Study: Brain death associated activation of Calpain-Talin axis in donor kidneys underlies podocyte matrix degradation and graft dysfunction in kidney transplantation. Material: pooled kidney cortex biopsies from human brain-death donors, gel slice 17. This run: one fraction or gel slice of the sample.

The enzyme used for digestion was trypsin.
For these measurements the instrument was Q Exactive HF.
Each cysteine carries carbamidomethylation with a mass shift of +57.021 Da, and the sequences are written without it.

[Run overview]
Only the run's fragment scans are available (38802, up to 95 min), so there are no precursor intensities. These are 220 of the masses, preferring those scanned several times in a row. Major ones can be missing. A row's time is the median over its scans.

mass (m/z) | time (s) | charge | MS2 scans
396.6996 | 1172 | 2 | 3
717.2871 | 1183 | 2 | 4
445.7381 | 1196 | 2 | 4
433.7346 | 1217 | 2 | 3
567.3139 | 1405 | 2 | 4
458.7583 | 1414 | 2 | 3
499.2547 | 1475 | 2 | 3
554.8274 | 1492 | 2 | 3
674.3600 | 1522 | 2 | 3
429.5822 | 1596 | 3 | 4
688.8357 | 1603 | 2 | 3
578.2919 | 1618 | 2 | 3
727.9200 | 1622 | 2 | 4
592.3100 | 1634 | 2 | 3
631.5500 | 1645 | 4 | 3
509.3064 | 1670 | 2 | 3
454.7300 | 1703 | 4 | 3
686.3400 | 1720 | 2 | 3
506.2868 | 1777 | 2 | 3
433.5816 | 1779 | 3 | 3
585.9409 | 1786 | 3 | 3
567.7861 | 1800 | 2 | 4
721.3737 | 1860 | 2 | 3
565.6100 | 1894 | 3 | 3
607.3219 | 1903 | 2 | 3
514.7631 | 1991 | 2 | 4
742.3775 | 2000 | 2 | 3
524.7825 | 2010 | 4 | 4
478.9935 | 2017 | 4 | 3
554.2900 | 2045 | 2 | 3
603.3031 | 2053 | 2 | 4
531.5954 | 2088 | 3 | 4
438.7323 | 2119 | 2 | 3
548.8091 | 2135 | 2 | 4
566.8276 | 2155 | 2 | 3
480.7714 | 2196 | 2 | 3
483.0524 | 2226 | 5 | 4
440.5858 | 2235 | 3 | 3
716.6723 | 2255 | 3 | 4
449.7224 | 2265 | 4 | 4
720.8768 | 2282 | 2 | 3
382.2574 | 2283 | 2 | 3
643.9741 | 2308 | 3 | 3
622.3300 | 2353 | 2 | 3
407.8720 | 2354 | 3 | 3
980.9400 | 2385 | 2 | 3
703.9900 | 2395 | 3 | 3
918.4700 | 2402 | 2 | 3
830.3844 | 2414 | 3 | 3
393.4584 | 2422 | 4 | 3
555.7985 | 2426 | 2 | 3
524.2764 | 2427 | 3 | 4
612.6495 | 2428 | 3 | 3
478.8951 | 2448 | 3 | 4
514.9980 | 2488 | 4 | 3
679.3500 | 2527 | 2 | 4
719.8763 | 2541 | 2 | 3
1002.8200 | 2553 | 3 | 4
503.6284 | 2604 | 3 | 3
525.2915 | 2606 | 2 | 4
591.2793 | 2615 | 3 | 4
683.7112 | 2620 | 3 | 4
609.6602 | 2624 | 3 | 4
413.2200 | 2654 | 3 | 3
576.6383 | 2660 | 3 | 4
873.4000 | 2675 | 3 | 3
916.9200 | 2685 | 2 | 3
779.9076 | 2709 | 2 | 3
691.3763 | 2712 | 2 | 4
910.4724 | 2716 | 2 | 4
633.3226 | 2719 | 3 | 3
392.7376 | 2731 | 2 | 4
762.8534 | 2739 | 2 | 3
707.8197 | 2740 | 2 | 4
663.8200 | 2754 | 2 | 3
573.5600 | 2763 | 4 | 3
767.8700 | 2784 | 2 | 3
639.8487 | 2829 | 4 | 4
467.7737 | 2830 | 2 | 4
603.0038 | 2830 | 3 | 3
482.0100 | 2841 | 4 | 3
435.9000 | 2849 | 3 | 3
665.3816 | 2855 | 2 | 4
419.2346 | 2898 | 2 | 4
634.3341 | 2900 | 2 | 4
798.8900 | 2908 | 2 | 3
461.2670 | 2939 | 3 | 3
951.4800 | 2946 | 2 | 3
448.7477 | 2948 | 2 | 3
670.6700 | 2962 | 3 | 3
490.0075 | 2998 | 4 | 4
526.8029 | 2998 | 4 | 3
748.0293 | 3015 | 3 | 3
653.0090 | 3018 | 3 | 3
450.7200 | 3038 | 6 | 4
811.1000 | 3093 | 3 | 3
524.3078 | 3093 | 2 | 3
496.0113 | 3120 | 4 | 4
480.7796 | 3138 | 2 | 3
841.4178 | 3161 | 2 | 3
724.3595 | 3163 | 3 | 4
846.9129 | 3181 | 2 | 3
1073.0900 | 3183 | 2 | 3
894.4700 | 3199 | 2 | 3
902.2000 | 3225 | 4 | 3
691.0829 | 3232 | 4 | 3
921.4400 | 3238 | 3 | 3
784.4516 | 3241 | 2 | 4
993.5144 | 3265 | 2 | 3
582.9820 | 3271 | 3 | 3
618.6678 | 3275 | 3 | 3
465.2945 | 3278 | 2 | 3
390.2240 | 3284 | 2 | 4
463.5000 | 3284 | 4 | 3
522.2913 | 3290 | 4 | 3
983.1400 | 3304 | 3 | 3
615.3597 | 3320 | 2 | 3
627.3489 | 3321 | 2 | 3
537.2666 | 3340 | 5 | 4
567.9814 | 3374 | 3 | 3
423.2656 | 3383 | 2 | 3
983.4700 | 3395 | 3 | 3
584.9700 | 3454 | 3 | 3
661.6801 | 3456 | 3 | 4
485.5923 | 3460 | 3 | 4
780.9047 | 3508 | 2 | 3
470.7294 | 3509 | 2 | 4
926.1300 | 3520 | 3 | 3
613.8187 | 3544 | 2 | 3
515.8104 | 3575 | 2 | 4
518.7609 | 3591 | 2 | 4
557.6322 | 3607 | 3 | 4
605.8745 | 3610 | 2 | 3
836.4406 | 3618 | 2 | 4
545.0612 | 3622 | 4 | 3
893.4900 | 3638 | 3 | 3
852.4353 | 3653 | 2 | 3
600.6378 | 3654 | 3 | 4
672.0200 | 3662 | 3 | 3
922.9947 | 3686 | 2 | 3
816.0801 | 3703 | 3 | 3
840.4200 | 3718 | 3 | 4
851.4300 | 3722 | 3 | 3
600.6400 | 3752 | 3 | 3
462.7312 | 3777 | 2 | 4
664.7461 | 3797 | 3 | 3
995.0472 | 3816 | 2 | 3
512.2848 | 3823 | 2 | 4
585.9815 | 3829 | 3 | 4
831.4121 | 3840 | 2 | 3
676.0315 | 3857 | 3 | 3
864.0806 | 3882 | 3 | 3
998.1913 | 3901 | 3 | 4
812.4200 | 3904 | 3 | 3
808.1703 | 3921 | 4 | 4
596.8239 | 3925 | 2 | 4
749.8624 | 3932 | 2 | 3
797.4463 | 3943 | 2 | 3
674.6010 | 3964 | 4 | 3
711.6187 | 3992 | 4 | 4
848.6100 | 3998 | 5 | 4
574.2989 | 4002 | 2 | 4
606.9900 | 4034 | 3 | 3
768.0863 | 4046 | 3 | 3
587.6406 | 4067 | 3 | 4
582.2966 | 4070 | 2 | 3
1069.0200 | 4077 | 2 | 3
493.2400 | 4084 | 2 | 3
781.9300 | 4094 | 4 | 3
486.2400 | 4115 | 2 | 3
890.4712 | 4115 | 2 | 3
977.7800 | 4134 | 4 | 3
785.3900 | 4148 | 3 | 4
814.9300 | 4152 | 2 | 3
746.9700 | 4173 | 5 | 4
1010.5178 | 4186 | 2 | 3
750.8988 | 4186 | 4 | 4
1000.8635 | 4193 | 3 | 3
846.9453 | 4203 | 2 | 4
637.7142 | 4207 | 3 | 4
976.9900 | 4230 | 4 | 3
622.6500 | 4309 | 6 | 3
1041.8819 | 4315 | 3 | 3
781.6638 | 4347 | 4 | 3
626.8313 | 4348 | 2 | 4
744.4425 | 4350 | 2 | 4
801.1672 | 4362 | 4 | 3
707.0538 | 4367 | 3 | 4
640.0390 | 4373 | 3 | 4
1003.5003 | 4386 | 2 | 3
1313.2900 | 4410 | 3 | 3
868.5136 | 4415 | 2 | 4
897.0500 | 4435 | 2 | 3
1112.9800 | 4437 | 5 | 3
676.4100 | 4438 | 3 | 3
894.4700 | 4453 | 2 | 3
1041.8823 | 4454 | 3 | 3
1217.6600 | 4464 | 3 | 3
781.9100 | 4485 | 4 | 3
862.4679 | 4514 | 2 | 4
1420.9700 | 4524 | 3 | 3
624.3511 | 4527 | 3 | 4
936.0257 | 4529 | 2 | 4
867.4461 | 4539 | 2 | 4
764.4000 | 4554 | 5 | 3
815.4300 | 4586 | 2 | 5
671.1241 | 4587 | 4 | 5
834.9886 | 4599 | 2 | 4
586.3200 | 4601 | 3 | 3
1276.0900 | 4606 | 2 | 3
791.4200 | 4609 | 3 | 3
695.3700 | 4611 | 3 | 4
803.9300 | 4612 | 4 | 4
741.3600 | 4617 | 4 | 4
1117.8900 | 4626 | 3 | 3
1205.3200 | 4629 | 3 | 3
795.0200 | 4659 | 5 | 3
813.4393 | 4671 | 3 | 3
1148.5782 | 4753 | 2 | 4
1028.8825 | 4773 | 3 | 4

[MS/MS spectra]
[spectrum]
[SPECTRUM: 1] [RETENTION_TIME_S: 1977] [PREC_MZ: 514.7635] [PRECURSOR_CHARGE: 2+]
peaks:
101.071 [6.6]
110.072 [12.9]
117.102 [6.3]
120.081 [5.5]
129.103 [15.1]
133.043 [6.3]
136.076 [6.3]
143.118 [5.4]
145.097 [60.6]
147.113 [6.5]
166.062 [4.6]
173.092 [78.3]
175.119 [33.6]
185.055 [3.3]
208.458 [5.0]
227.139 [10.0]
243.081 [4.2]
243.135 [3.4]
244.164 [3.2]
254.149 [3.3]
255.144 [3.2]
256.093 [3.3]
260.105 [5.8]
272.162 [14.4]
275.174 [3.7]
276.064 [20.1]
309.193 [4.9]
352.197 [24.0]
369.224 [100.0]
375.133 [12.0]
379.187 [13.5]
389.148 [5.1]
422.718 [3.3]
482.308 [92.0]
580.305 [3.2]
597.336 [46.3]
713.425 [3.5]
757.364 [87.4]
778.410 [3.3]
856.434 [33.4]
Best match: TAVCDIPPR
Certainty: confident, 99%
Other contenders: -
From: Tubulin beta chain (TUBB, P07437) (or a close relative)
Fragment annotation:
175.119	y1 +R
369.224	y3 +PP
482.308	y4 +I
597.336	y5 +D
379.187	y6 2+ +C
856.434	y7 +V
173.092	b2 +TA
272.162	b3 +V
255.144	y2-NH3
352.197	y3-NH3
580.305	y5-NH3
254.149	b3-H2O
145.097	a2
244.164	a3
260.105	internal VC
276.064	internal CD
375.133	internal VCD
389.148	internal CDI
133.043	immonium C(cam)

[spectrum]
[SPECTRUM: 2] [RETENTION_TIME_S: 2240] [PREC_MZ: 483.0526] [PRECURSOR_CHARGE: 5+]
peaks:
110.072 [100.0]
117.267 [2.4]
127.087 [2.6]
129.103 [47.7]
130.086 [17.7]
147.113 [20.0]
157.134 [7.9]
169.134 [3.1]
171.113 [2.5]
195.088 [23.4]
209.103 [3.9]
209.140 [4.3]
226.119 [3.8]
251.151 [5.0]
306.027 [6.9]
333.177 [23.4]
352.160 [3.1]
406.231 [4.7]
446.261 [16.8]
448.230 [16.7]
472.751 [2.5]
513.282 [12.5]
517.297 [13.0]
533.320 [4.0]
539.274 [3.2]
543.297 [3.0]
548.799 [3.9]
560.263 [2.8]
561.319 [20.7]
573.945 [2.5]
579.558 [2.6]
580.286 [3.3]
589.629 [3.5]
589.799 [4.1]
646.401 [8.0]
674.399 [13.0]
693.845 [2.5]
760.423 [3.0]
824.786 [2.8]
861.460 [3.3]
Best match: HGPVGLLHVDAHTDTTDKALGEK
Certainty: confident, 99%
Other contenders: -
From: Guanidino acid hydrolase, mitochondrial (AGMAT, Q9BSE5)
Fragment annotation:
147.113	y1 +K
333.177	y3 +GE
446.261	y4 +L
517.297	y5 +A
760.423	y7 +DK
861.460	y8 +T
539.274	y10 2+ +DT
589.799	y11 2+ +T
693.845	y13 2+ +AH
195.088	b2 +HG
448.230	b5 +PVG
561.319	b6 +L
674.399	b7 +L
406.231	b8 2+ +H
513.282	b10 2+ +VD
548.799	b11 2+ +A
129.103	y1-H2O
130.086	y1-NH3
472.751	y9-H2O 2+
543.297	b6-H2O
533.320	a6
646.401	a7
171.113	internal GL
209.103	internal AH
251.151	internal LH
352.160	internal HVD
110.072	immonium H

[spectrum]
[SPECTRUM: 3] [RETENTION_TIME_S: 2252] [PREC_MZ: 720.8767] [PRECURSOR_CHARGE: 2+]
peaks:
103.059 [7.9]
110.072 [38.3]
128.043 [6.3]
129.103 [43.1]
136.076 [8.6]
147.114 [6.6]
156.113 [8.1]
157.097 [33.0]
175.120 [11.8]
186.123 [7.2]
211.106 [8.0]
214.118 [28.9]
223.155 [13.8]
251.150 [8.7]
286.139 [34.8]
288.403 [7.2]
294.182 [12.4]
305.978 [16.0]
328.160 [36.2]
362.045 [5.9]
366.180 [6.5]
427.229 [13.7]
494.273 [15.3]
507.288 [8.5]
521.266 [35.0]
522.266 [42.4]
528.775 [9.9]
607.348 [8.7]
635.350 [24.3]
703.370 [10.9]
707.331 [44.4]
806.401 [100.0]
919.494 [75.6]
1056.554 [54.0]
Best match: GVEVHIVADATSSR
Certainty: confident, 99%
Other contenders: -
From: Isochorismatase domain-containing protein 1 (ISOC1, Q96CN7)
Fragment annotation:
175.120	y1 +R
521.266	y5
707.331	y7 +AD
806.401	y8 +V
919.494	y9 +I
1056.554	y10 +H
528.775	y10 2+
157.097	b2 +GV
286.139	b3 +E
522.266	b5 +VH
635.350	b6 +I
129.103	a2
494.273	a5
223.155	internal HI-CO
251.150	internal HI
366.180	internal EVH
110.072	immonium H

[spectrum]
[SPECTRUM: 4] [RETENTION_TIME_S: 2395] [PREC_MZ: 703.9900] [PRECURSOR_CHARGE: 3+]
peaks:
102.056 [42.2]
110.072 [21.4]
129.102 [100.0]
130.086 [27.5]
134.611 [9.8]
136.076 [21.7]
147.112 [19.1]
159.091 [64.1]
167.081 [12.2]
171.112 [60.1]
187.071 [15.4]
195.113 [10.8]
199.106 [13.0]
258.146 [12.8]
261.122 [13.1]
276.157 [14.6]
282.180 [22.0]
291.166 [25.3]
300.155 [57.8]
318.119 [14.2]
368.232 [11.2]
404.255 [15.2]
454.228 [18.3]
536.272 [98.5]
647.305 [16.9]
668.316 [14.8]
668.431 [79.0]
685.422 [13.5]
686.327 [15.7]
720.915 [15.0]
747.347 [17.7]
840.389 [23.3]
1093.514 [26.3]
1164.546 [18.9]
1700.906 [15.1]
Best match: LGEMWNNTAADDKQPYEK
Certainty: confident, 99%
Other contenders: -
From: High mobility group protein B1 (HMGB1, P09429)
Fragment annotation:
147.112	y1 +K
276.157	y2 +E
536.272	y4 +PY
454.228	y7 2+ +DKQ
1093.514	y9 +AD
1164.546	y10 +A
747.347	y13 2+ +NNT
840.389	y14 2+ +W
171.112	b2 +LG
300.155	b3 +E
129.102	y1-H2O
130.086	y1-NH3
258.146	y2-H2O
647.305	y5-NH3
187.071	internal GE
261.122	internal PY
102.056	immonium E
136.076	immonium Y
159.091	immonium W

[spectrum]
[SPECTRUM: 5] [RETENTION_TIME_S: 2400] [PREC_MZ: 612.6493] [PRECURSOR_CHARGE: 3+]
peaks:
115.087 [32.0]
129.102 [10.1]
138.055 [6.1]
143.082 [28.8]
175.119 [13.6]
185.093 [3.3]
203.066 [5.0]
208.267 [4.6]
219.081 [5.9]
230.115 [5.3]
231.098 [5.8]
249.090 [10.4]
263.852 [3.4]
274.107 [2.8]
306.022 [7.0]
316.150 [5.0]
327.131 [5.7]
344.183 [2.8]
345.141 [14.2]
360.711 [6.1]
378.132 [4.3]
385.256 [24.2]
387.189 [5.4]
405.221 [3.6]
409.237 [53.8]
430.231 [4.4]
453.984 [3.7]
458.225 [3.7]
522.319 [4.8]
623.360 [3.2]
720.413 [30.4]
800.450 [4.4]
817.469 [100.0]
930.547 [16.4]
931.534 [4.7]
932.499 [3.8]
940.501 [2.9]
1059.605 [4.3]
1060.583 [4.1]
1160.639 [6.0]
Best match: AASDIAM(+15.99)TELPPTHPIR
Certainty: confident, 99%
Other contenders: -
From: 14-3-3 protein epsilon (YWHAE, P62258)
Fragment annotation:
175.119	y1 +R
385.256	y3 +PI
522.319	y4 +H
623.360	y5 +T
720.413	y6 +P
360.711	y6 2+
817.469	y7 +P
409.237	y7 2+
930.547	y8 +L
1059.605	y9 +E
1160.639	y10 +T
143.082	b2 +AA
230.115	b3 +S
345.141	b4 +D
458.225	b5 +I
800.450	y7-NH3
327.131	b4-H2O
115.087	a2
430.231	a5
203.066	internal SD
219.081	internal AM(+15.99)
231.098	internal TE
249.090	internal M(+15.99)T
316.150	internal SDI
344.183	internal TEL
378.132	internal M(+15.99)TE
387.189	internal ASDI

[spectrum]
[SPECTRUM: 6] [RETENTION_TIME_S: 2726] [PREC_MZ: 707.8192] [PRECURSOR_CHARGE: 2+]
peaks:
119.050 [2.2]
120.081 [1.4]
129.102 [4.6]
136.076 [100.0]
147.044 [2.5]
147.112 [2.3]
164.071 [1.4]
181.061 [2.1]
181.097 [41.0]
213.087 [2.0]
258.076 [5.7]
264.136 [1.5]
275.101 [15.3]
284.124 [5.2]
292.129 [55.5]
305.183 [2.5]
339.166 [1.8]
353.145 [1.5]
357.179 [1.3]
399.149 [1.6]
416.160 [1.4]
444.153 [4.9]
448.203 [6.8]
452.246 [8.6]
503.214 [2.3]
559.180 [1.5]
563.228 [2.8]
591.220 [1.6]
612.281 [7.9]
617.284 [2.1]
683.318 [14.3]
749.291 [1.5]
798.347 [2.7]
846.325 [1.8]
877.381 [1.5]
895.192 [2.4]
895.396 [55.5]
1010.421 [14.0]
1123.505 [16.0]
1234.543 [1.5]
Best match: YQIDPDACFSAK
Certainty: confident, 99%
Other contenders: -
From: Non-selective voltage-gated ion channel VDAC1 (VDAC1, P21796)
Fragment annotation:
147.112	y1 +K
305.183	y3 +SA
452.246	y4 +F
612.281	y5 +C
683.318	y6 +A
798.347	y7 +D
895.396	y8 +P
448.203	y8 2+
1010.421	y9 +D
1123.505	y10 +I
292.129	b2 +YQ
617.284	b5 +IDP
129.102	y1-H2O
877.381	y8-H2O
1234.543	y11-NH3
275.101	b2-NH3
503.214	b4-NH3
264.136	a2
213.087	internal DP
284.124	internal PDA
357.179	internal QID
399.149	internal DPDA
444.153	internal PDAC
591.220	internal PDACF
120.081	immonium F
136.076	immonium Y

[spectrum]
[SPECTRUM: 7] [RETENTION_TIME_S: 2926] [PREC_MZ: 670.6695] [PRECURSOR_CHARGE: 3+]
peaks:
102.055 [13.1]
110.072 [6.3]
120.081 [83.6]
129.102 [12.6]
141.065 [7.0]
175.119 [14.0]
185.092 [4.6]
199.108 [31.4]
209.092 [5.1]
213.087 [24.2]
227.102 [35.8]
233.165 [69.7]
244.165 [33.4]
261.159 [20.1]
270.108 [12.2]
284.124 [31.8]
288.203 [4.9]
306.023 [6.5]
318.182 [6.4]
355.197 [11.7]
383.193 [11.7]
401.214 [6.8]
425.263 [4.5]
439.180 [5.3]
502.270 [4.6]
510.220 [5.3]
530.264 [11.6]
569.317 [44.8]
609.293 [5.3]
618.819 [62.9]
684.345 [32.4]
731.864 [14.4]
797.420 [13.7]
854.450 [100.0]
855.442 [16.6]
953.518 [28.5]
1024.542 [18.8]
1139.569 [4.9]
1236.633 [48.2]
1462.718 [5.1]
Best match: FLGTEPEPDAVGLDSGHIR
Certainty: confident, 99%
Other contenders: -
From: Thiosulfate sulfurtransferase (TST, Q16762)
Fragment annotation:
175.119	y1 +R
288.203	y2 +I
425.263	y3 +H
569.317	y5 +SG
684.345	y6 +D
797.420	y7 +L
854.450	y8 +G
953.518	y9 +V
1024.542	y10 +A
1139.569	y11 +D
1236.633	y12 +P
618.819	y12 2+
1462.718	y14 +PE
731.864	y14 2+
261.159	b2 +FL
318.182	b3 +G
401.214	b4-H2O
530.264	b5-H2O
233.165	a2
185.092	internal PD-CO
199.108	internal EP-CO
209.092	internal EP-H2O
213.087	internal PD
227.102	internal EP
284.124	internal PDA
383.193	internal PDAV
439.180	internal PEPD
510.220	internal PEPDA
102.055	immonium E
110.072	immonium H
120.081	immonium F

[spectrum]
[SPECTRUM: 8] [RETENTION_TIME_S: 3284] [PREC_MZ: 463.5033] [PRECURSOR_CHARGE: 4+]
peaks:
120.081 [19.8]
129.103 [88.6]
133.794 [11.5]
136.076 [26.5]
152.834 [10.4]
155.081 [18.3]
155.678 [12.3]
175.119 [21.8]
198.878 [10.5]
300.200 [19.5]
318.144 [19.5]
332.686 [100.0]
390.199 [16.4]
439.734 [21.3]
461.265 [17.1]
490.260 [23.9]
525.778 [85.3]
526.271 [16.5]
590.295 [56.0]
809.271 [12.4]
Best match: LKPGYLEATVDWFRR
Certainty: confident, 99%
Other contenders: -
From: Inorganic pyrophosphatase (PPA1, Q15181)
Fragment annotation:
175.119	y1 +R
332.686	y4 2+ +WFR
390.199	y5 2+ +D
439.734	y6 2+ +V
490.260	y7 2+ +T
525.778	y8 2+ +A
590.295	y9 2+ +E
461.265	y3-NH3
155.081	internal PG
318.144	internal PGY
120.081	immonium F
136.076	immonium Y

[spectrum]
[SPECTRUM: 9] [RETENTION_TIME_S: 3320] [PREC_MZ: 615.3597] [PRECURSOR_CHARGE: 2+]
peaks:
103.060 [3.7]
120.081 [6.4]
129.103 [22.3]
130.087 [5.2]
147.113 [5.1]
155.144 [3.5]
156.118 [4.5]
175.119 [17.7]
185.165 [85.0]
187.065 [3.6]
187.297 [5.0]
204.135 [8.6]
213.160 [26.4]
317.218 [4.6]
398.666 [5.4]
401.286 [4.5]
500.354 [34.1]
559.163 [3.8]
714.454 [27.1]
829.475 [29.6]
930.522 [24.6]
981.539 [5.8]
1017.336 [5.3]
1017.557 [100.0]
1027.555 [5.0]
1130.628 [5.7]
Best match: VLSTDVDVILR
Certainty: confident, 99%
Other contenders: -
From: Palmitoyl-protein thioesterase ABHD10, mitochondrial (ABHD10, Q9NUJ1)
Fragment annotation:
175.119	y1 +R
401.286	y3 +IL
500.354	y4 +V
714.454	y6 +VD
829.475	y7 +D
930.522	y8 +T
1017.557	y9 +S
1130.628	y10 +L
213.160	b2 +VL
185.165	a2

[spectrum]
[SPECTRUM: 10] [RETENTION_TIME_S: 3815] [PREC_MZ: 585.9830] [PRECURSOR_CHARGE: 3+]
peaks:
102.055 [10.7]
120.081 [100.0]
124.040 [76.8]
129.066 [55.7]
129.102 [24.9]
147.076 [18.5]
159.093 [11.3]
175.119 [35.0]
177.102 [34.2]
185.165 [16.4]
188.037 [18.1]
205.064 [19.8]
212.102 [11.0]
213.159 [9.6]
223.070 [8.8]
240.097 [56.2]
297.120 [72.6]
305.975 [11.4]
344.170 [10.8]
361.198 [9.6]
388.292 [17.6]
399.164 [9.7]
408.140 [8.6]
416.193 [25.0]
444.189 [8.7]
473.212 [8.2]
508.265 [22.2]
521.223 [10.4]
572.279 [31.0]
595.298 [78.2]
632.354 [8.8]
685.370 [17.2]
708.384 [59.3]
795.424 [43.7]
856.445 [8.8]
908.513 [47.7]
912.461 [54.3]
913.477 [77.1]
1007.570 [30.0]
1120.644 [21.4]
Best match: GM(+15.99)GGAFVLVLYDEIKK
Certainty: possible, 45%
Other contenders: GM(+15.99)GGAFVLVLYDELKK (possible, 45%)
Mass alone cannot separate the I and L versions.
From: ADP/ATP translocase 2 (SLC25A5, P05141) (or a close relative)
Fragment annotation (top candidate):
388.292	y3 +IKK
632.354	y5 +DE
795.424	y6 +Y
908.513	y7 +L
1007.570	y8 +V
1120.644	y9 +L
205.064	b2 +GM(+15.99)
129.102	y1-H2O
473.212	b6-CH4SO
572.279	b7-CH4SO
685.370	b8-CH4SO
408.140	internal YDE
521.223	internal LYDE
102.055	immonium E
120.081	immonium F

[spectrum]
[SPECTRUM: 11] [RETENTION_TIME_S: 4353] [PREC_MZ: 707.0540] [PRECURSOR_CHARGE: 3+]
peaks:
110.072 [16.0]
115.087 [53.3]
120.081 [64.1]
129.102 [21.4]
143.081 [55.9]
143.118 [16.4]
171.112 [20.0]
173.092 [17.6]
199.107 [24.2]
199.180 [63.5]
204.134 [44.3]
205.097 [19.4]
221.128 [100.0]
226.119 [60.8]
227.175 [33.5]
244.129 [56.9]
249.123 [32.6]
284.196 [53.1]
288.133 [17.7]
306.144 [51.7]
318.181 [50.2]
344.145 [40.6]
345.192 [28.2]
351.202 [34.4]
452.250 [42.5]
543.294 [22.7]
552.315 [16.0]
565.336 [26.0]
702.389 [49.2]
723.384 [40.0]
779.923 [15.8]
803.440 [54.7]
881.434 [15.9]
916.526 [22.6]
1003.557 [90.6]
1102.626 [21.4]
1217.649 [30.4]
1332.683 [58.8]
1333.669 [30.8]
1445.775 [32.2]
Best match: AATFGLILDDVSLTHLTFGK
Certainty: confident, 99%
Other contenders: -
From: Prohibitin 1 (PHB1, P35232)
Fragment annotation:
204.134	y2 +GK
351.202	y3 +F
452.250	y4 +T
565.336	y5 +L
702.389	y6 +H
803.440	y7 +T
916.526	y8 +L
1003.557	y9 +S
1102.626	y10 +V
1217.649	y11 +D
1332.683	y12 +D
1445.775	y13 +L
723.384	y13 2+
779.923	y14 2+ +I
143.081	b2 +AA
244.129	b3 +T
129.102	y1-H2O
226.119	b3-H2O
543.294	b6-H2O
115.087	a2
143.118	internal GL-CO
171.112	internal GL
173.092	internal AT
199.180	internal LI-CO
205.097	internal FG
221.128	internal TF-CO
227.175	internal LI
249.123	internal TF
284.196	internal GLI
288.133	internal TFG-H2O
306.144	internal TFG
318.181	internal FGL
344.145	internal LDD
110.072	immonium H
120.081	immonium F

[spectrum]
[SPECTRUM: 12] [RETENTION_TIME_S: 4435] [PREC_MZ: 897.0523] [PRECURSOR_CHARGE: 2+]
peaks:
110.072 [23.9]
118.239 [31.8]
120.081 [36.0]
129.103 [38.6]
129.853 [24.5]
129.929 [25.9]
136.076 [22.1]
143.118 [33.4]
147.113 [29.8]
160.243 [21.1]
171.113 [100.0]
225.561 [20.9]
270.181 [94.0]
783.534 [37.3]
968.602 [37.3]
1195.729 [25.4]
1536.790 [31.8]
Best match: VAVLGASGGIGQPLSLLLK
Certainty: probable, 90%
Other contenders: -
From: Malate dehydrogenase, mitochondrial (MDH2, P40926)
Fragment annotation:
147.113	y1 +K
783.534	y7
1195.729	y12
171.113	b2 +VA
270.181	b3 +V
129.103	y1-H2O
143.118	a2

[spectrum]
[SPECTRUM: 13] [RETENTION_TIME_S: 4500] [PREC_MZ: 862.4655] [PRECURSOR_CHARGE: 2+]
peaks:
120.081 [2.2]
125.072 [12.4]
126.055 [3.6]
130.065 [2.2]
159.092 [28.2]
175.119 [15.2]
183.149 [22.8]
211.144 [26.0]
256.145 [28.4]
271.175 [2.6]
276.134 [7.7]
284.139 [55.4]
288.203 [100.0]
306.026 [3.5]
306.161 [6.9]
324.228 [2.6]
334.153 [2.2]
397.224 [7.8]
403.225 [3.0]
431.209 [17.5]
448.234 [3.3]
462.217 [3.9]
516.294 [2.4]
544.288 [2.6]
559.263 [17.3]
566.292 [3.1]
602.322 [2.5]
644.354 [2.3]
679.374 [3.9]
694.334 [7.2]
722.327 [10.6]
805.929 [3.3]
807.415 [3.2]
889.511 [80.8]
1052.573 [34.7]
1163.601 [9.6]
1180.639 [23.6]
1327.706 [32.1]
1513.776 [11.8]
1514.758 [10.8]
Best match: IPWFQYPIIYDIR
Certainty: confident, 99%
Other contenders: -
From: Prohibitin-2 (PHB2, Q99623)
Fragment annotation:
175.119	y1 +R
288.203	y2 +I
403.225	y3 +D
566.292	y4 +Y
679.374	y5 +I
889.511	y7 +PI
1052.573	y8 +Y
1180.639	y9 +Q
1327.706	y10 +F
1513.776	y11 +W
805.929	y12 2+ +P
211.144	b2 +IP
397.224	b3 +W
544.288	b4 +F
271.175	y2-NH3
1163.601	y9-NH3
183.149	a2
516.294	a4
256.145	internal PW-CO
276.134	internal FQ
284.139	internal PW
306.161	internal WF-CO
324.228	internal PII
334.153	internal WF
431.209	internal PWF
559.263	internal PWFQ
722.327	internal PWFQY
120.081	immonium F
159.092	immonium W

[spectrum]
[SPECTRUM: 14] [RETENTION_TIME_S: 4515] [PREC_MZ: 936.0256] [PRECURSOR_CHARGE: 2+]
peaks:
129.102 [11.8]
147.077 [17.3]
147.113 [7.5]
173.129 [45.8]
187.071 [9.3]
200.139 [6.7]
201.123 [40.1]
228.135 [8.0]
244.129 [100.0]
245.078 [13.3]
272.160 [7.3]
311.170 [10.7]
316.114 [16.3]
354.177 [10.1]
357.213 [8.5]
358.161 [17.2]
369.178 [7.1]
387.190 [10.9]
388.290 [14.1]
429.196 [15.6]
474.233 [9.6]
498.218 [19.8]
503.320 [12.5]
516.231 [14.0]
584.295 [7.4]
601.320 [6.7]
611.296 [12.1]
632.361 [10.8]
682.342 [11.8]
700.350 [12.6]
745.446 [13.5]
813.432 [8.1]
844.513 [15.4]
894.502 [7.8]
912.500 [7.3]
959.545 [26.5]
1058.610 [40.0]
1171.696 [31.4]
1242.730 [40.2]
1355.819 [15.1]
Best match: SLADELALVDVLEDKLK
Certainty: confident, 99%
Other contenders: -
From: L-lactate dehydrogenase B chain (LDHB, P07195)
Fragment annotation:
147.113	y1 +K
388.290	y3 +KL
503.320	y4 +D
632.361	y5 +E
745.446	y6 +L
844.513	y7 +V
959.545	y8 +D
1058.610	y9 +V
1171.696	y10 +L
1242.730	y11 +A
1355.819	y12 +L
201.123	b2 +SL
272.160	b3 +A
387.190	b4 +D
516.231	b5 +E
700.350	b7 +LA
813.432	b8 +L
912.500	b9 +V
129.102	y1-H2O
369.178	b4-H2O
498.218	b5-H2O
611.296	b6-H2O
682.342	b7-H2O
894.502	b9-H2O
173.129	a2
187.071	internal AD
244.129	internal DK
245.078	internal DE
316.114	internal ADE
357.213	internal DKL
358.161	internal DEL
429.196	internal LADE

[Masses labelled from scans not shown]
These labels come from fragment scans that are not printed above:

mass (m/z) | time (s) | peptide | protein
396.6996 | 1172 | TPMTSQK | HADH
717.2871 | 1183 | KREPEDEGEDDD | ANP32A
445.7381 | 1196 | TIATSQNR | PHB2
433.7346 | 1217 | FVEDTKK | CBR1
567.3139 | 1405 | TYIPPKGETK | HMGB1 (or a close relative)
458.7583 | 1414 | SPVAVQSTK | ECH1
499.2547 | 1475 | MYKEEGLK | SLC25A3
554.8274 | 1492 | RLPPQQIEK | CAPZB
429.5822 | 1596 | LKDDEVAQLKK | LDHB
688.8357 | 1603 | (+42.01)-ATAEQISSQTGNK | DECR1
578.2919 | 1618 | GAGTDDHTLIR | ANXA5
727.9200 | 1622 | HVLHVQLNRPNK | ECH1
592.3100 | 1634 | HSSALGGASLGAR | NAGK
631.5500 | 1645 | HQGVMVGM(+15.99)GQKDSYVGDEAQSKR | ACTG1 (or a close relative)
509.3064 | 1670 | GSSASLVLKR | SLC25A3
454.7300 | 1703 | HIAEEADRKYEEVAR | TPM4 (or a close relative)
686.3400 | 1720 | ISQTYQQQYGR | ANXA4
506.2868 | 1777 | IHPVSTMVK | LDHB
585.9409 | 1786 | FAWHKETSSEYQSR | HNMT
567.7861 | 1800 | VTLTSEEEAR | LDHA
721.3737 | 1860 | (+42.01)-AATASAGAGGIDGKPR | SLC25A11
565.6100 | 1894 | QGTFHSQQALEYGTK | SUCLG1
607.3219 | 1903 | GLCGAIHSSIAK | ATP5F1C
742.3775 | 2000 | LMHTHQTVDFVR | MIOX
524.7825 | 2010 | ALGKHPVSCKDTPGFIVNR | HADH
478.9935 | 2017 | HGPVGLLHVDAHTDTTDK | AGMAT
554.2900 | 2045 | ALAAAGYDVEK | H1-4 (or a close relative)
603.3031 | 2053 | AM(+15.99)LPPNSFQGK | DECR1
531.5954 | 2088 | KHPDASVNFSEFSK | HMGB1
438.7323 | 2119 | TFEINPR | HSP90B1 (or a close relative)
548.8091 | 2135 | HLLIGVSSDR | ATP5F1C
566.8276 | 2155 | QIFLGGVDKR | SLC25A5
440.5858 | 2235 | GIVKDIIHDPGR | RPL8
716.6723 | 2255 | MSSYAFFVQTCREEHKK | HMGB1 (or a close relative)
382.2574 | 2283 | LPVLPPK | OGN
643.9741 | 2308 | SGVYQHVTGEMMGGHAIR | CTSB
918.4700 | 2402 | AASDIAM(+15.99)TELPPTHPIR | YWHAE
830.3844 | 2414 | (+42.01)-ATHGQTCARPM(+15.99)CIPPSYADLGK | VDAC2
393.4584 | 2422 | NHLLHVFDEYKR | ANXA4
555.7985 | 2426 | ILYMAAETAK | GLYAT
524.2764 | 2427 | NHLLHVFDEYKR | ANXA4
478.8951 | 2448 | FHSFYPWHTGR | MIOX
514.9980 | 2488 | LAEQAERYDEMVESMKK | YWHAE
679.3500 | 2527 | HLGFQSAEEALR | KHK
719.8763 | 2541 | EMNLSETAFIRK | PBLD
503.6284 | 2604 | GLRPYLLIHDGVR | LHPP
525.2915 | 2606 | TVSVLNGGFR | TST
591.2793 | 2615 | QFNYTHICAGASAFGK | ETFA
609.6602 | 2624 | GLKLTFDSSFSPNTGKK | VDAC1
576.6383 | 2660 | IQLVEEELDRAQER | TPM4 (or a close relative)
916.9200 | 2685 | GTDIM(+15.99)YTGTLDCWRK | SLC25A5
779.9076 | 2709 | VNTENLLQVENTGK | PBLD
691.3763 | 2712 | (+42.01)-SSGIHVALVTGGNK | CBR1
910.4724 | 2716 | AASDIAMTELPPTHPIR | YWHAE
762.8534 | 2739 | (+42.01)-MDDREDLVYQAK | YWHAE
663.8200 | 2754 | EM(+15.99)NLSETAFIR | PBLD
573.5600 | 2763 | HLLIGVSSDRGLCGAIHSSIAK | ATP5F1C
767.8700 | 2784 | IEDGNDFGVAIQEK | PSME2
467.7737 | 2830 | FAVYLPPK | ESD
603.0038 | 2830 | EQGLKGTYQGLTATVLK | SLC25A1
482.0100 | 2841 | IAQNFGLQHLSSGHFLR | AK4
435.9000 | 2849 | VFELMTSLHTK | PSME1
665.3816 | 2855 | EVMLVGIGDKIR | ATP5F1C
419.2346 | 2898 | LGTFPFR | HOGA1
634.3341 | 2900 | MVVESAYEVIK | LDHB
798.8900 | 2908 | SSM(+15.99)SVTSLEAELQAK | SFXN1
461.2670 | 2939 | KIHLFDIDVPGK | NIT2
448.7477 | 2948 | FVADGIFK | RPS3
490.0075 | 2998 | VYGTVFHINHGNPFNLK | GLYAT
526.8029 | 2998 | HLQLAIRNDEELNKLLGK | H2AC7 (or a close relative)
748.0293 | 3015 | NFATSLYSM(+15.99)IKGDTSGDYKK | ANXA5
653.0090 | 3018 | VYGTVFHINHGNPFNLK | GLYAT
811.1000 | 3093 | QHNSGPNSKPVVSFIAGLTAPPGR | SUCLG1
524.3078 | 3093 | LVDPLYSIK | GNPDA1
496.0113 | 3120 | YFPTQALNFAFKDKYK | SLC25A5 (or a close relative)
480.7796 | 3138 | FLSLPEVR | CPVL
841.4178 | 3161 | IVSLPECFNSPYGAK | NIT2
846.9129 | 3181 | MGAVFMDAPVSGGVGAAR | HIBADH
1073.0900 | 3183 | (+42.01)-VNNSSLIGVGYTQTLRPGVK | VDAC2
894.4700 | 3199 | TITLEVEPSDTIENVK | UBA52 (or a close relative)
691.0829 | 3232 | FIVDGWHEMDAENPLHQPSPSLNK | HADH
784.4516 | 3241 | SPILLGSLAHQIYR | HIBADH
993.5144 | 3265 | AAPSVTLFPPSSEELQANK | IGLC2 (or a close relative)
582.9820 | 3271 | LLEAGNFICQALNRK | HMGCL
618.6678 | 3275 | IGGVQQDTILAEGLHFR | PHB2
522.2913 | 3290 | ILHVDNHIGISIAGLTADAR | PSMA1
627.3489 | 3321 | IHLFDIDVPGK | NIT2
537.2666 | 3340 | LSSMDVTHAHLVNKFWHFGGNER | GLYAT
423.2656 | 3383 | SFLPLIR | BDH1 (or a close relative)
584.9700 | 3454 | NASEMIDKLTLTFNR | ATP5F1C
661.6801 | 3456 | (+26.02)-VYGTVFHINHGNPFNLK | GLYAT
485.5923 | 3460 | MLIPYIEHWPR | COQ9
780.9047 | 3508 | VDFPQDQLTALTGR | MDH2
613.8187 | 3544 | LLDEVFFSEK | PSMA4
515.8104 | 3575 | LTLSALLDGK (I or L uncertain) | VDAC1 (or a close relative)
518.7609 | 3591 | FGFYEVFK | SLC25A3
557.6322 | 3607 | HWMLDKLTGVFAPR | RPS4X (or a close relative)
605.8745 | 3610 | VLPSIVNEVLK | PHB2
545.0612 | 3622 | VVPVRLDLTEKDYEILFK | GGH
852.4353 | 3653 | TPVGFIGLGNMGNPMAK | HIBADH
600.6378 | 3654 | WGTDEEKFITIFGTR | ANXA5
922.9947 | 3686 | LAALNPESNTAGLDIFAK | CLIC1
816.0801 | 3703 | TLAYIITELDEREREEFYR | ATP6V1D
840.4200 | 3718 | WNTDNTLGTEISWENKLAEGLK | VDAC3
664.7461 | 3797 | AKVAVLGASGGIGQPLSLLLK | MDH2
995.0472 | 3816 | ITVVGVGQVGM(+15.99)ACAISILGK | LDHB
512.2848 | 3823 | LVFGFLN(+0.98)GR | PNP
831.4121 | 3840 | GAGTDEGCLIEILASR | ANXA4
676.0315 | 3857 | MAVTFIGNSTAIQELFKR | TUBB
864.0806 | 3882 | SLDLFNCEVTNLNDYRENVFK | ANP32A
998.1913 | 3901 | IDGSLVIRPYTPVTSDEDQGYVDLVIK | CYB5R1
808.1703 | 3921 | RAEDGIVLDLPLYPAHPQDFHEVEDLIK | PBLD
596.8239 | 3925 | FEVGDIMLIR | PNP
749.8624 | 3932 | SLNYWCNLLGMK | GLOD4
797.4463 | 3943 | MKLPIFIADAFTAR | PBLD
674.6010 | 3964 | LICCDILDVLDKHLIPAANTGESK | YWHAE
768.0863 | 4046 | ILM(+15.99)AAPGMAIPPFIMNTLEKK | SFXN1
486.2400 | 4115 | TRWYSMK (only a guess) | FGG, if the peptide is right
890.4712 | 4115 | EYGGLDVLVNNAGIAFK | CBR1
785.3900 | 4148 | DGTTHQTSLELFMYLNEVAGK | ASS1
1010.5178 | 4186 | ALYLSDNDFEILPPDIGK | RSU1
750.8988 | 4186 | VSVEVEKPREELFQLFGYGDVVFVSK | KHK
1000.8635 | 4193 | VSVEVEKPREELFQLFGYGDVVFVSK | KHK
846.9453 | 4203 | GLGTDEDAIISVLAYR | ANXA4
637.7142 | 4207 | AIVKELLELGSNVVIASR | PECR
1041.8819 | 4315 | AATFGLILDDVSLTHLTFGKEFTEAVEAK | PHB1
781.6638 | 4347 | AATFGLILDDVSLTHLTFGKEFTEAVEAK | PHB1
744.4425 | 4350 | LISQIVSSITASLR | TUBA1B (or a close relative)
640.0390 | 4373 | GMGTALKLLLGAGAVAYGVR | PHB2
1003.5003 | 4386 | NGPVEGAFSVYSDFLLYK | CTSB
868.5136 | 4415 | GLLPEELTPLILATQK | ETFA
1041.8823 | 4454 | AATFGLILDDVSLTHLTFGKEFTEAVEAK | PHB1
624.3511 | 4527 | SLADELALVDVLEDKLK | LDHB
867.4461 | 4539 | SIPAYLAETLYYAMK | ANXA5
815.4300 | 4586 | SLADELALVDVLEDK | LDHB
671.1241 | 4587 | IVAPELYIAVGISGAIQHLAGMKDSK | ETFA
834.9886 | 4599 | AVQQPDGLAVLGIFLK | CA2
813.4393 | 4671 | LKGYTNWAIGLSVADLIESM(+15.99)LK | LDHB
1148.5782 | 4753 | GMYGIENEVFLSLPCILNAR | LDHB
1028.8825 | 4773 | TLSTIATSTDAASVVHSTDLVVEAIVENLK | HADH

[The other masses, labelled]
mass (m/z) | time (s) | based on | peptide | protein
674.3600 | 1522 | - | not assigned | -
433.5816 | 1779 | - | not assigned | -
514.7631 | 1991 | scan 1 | TAVCDIPPR | TUBB (or a close relative)
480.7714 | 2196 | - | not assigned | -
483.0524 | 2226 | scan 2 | HGPVGLLHVDAHTDTTDKALGEK | AGMAT
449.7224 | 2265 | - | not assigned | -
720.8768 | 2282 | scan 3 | GVEVHIVADATSSR | ISOC1
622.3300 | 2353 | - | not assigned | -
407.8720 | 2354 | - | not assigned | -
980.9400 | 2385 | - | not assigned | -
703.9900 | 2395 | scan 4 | LGEMWNNTAADDKQPYEK | HMGB1
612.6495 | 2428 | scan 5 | AASDIAM(+15.99)TELPPTHPIR | YWHAE
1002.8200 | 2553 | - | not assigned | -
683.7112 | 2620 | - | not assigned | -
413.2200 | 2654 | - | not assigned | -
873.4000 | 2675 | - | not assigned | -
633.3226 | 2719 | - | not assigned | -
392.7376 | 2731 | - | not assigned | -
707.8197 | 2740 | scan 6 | YQIDPDACFSAK | VDAC1
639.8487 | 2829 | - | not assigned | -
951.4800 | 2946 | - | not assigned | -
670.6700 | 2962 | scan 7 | FLGTEPEPDAVGLDSGHIR | TST
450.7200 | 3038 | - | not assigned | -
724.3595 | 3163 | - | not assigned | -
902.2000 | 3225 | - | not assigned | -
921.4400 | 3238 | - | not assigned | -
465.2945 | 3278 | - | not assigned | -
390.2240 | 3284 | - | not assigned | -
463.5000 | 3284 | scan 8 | LKPGYLEATVDWFRR | PPA1
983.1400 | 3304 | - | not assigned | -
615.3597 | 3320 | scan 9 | VLSTDVDVILR | ABHD10
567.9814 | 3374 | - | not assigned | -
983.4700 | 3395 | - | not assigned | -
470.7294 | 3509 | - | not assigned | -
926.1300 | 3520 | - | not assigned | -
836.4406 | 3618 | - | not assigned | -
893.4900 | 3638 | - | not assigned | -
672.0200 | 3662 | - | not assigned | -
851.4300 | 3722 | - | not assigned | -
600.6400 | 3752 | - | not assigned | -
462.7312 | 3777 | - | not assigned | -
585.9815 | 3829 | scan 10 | GM(+15.99)GGAFVLVLYDEIKK (I or L uncertain) | SLC25A5 (or a close relative)
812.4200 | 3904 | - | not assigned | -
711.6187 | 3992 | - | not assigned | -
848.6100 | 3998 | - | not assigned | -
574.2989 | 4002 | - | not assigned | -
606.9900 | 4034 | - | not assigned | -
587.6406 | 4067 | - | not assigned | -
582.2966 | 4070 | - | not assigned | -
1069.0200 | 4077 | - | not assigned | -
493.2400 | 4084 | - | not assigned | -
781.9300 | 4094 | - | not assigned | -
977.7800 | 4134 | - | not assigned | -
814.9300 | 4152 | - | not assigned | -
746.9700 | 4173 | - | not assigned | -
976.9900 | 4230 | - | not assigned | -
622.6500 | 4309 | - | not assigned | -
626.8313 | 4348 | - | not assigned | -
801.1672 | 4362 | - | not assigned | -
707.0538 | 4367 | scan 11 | AATFGLILDDVSLTHLTFGK | PHB1
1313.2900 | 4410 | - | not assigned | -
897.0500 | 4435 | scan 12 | VAVLGASGGIGQPLSLLLK | MDH2
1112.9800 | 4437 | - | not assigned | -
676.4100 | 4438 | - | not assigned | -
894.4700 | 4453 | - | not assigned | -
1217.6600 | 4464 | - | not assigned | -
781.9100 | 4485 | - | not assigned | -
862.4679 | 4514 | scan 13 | IPWFQYPIIYDIR | PHB2
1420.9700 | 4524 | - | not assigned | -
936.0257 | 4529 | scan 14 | SLADELALVDVLEDKLK | LDHB
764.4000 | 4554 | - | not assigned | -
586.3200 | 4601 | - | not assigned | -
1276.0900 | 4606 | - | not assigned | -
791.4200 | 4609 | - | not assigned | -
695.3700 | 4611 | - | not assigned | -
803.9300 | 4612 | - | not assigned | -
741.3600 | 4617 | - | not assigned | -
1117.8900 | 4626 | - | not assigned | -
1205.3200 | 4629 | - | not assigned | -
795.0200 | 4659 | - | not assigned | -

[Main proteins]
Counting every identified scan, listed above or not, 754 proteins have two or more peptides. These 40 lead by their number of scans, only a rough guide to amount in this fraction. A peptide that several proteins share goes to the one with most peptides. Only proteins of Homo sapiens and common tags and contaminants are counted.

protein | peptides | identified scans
L-lactate dehydrogenase B chain (LDHB, P07195) | 35 | 205
Delta(3,5)-Delta(2,4)-dienoyl-CoA isomerase, mitochondrial (ECH1, Q13011) | 30 | 194
ADP/ATP translocase 2 (SLC25A5, P05141) | 43 | 189
14-3-3 protein epsilon (YWHAE, P62258) | 29 | 132
Non-selective voltage-gated ion channel VDAC1 (VDAC1, P21796) | 28 | 130
Ketohexokinase (KHK, P50053) | 31 | 111
Purine nucleoside phosphorylase (PNP, P00491) | 27 | 99
2,4-dienoyl-CoA reductase [(3E)-enoyl-CoA-producing], mitochondrial (DECR1, Q16698) | 31 | 93
Annexin A5 (ANXA5, P08758) | 38 | 91
Carbonyl reductase [NADPH] 1 (CBR1, P16152) | 29 | 87
Hydroxyacyl-coenzyme A dehydrogenase, mitochondrial (HADH, Q16836) | 31 | 86
Phenazine biosynthesis-like domain-containing protein (PBLD, P30039) | 28 | 85
3-hydroxyisobutyrate dehydrogenase, mitochondrial (HIBADH, P31937) | 24 | 84
Actin, cytoplasmic 2 (ACTG1, P63261) | 30 | 82
Tropomyosin alpha-4 chain (TPM4, P67936) | 42 | 81
Annexin A4 (ANXA4, P09525) | 38 | 81
Electron transfer flavoprotein subunit alpha, mitochondrial (ETFA, P13804) | 30 | 81
High mobility group protein B1 (HMGB1, P09429) | 29 | 79
Glycine N-acyltransferase (GLYAT, Q6IB77) | 17 | 79
Prohibitin 1 (PHB1, P35232) | 28 | 78
Thiosulfate sulfurtransferase (TST, Q16762) | 22 | 77
Succinate--CoA ligase [ADP/GDP-forming] subunit alpha, mitochondrial (SUCLG1, P53597) | 22 | 75
Malate dehydrogenase, mitochondrial (MDH2, P40926) | 29 | 72
ATP synthase F(1) complex subunit gamma, mitochondrial (ATP5F1C, P36542) | 22 | 67
Solute carrier family 25 member 3 (SLC25A3, Q00325) | 27 | 64
Hydroxymethylglutaryl-CoA lyase, mitochondrial (HMGCL, P35914) | 26 | 61
Prohibitin-2 (PHB2, Q99623) | 24 | 61
Omega-amidase NIT2 (NIT2, Q9NQR4) | 29 | 59
Sideroflexin-1 (SFXN1, Q9H9B4) | 25 | 59
Mitochondrial 2-oxoglutarate/malate carrier protein (SLC25A11, Q02978) | 27 | 58
Albumin (ALB, P02768) | 38 | 56
Small ribosomal subunit protein eS1 (RPS3A, P61247) | 37 | 56
L-lactate dehydrogenase A chain (LDHA, P00338) | 26 | 55
F-actin-capping protein subunit beta (CAPZB, P47756) | 28 | 54
Tricarboxylate transport protein, mitochondrial (SLC25A1, P53007) | 24 | 48
Tubulin beta chain (TUBB, P07437) | 23 | 48
S-formylglutathione hydrolase (ESD, P10768) | 20 | 48
Glyoxalase domain-containing protein 4 (GLOD4, Q9HC38) | 26 | 46
Guanidino acid hydrolase, mitochondrial (AGMAT, Q9BSE5) | 21 | 46
Glucosamine-6-phosphate deaminase 1 (GNPDA1, P46926) | 23 | 44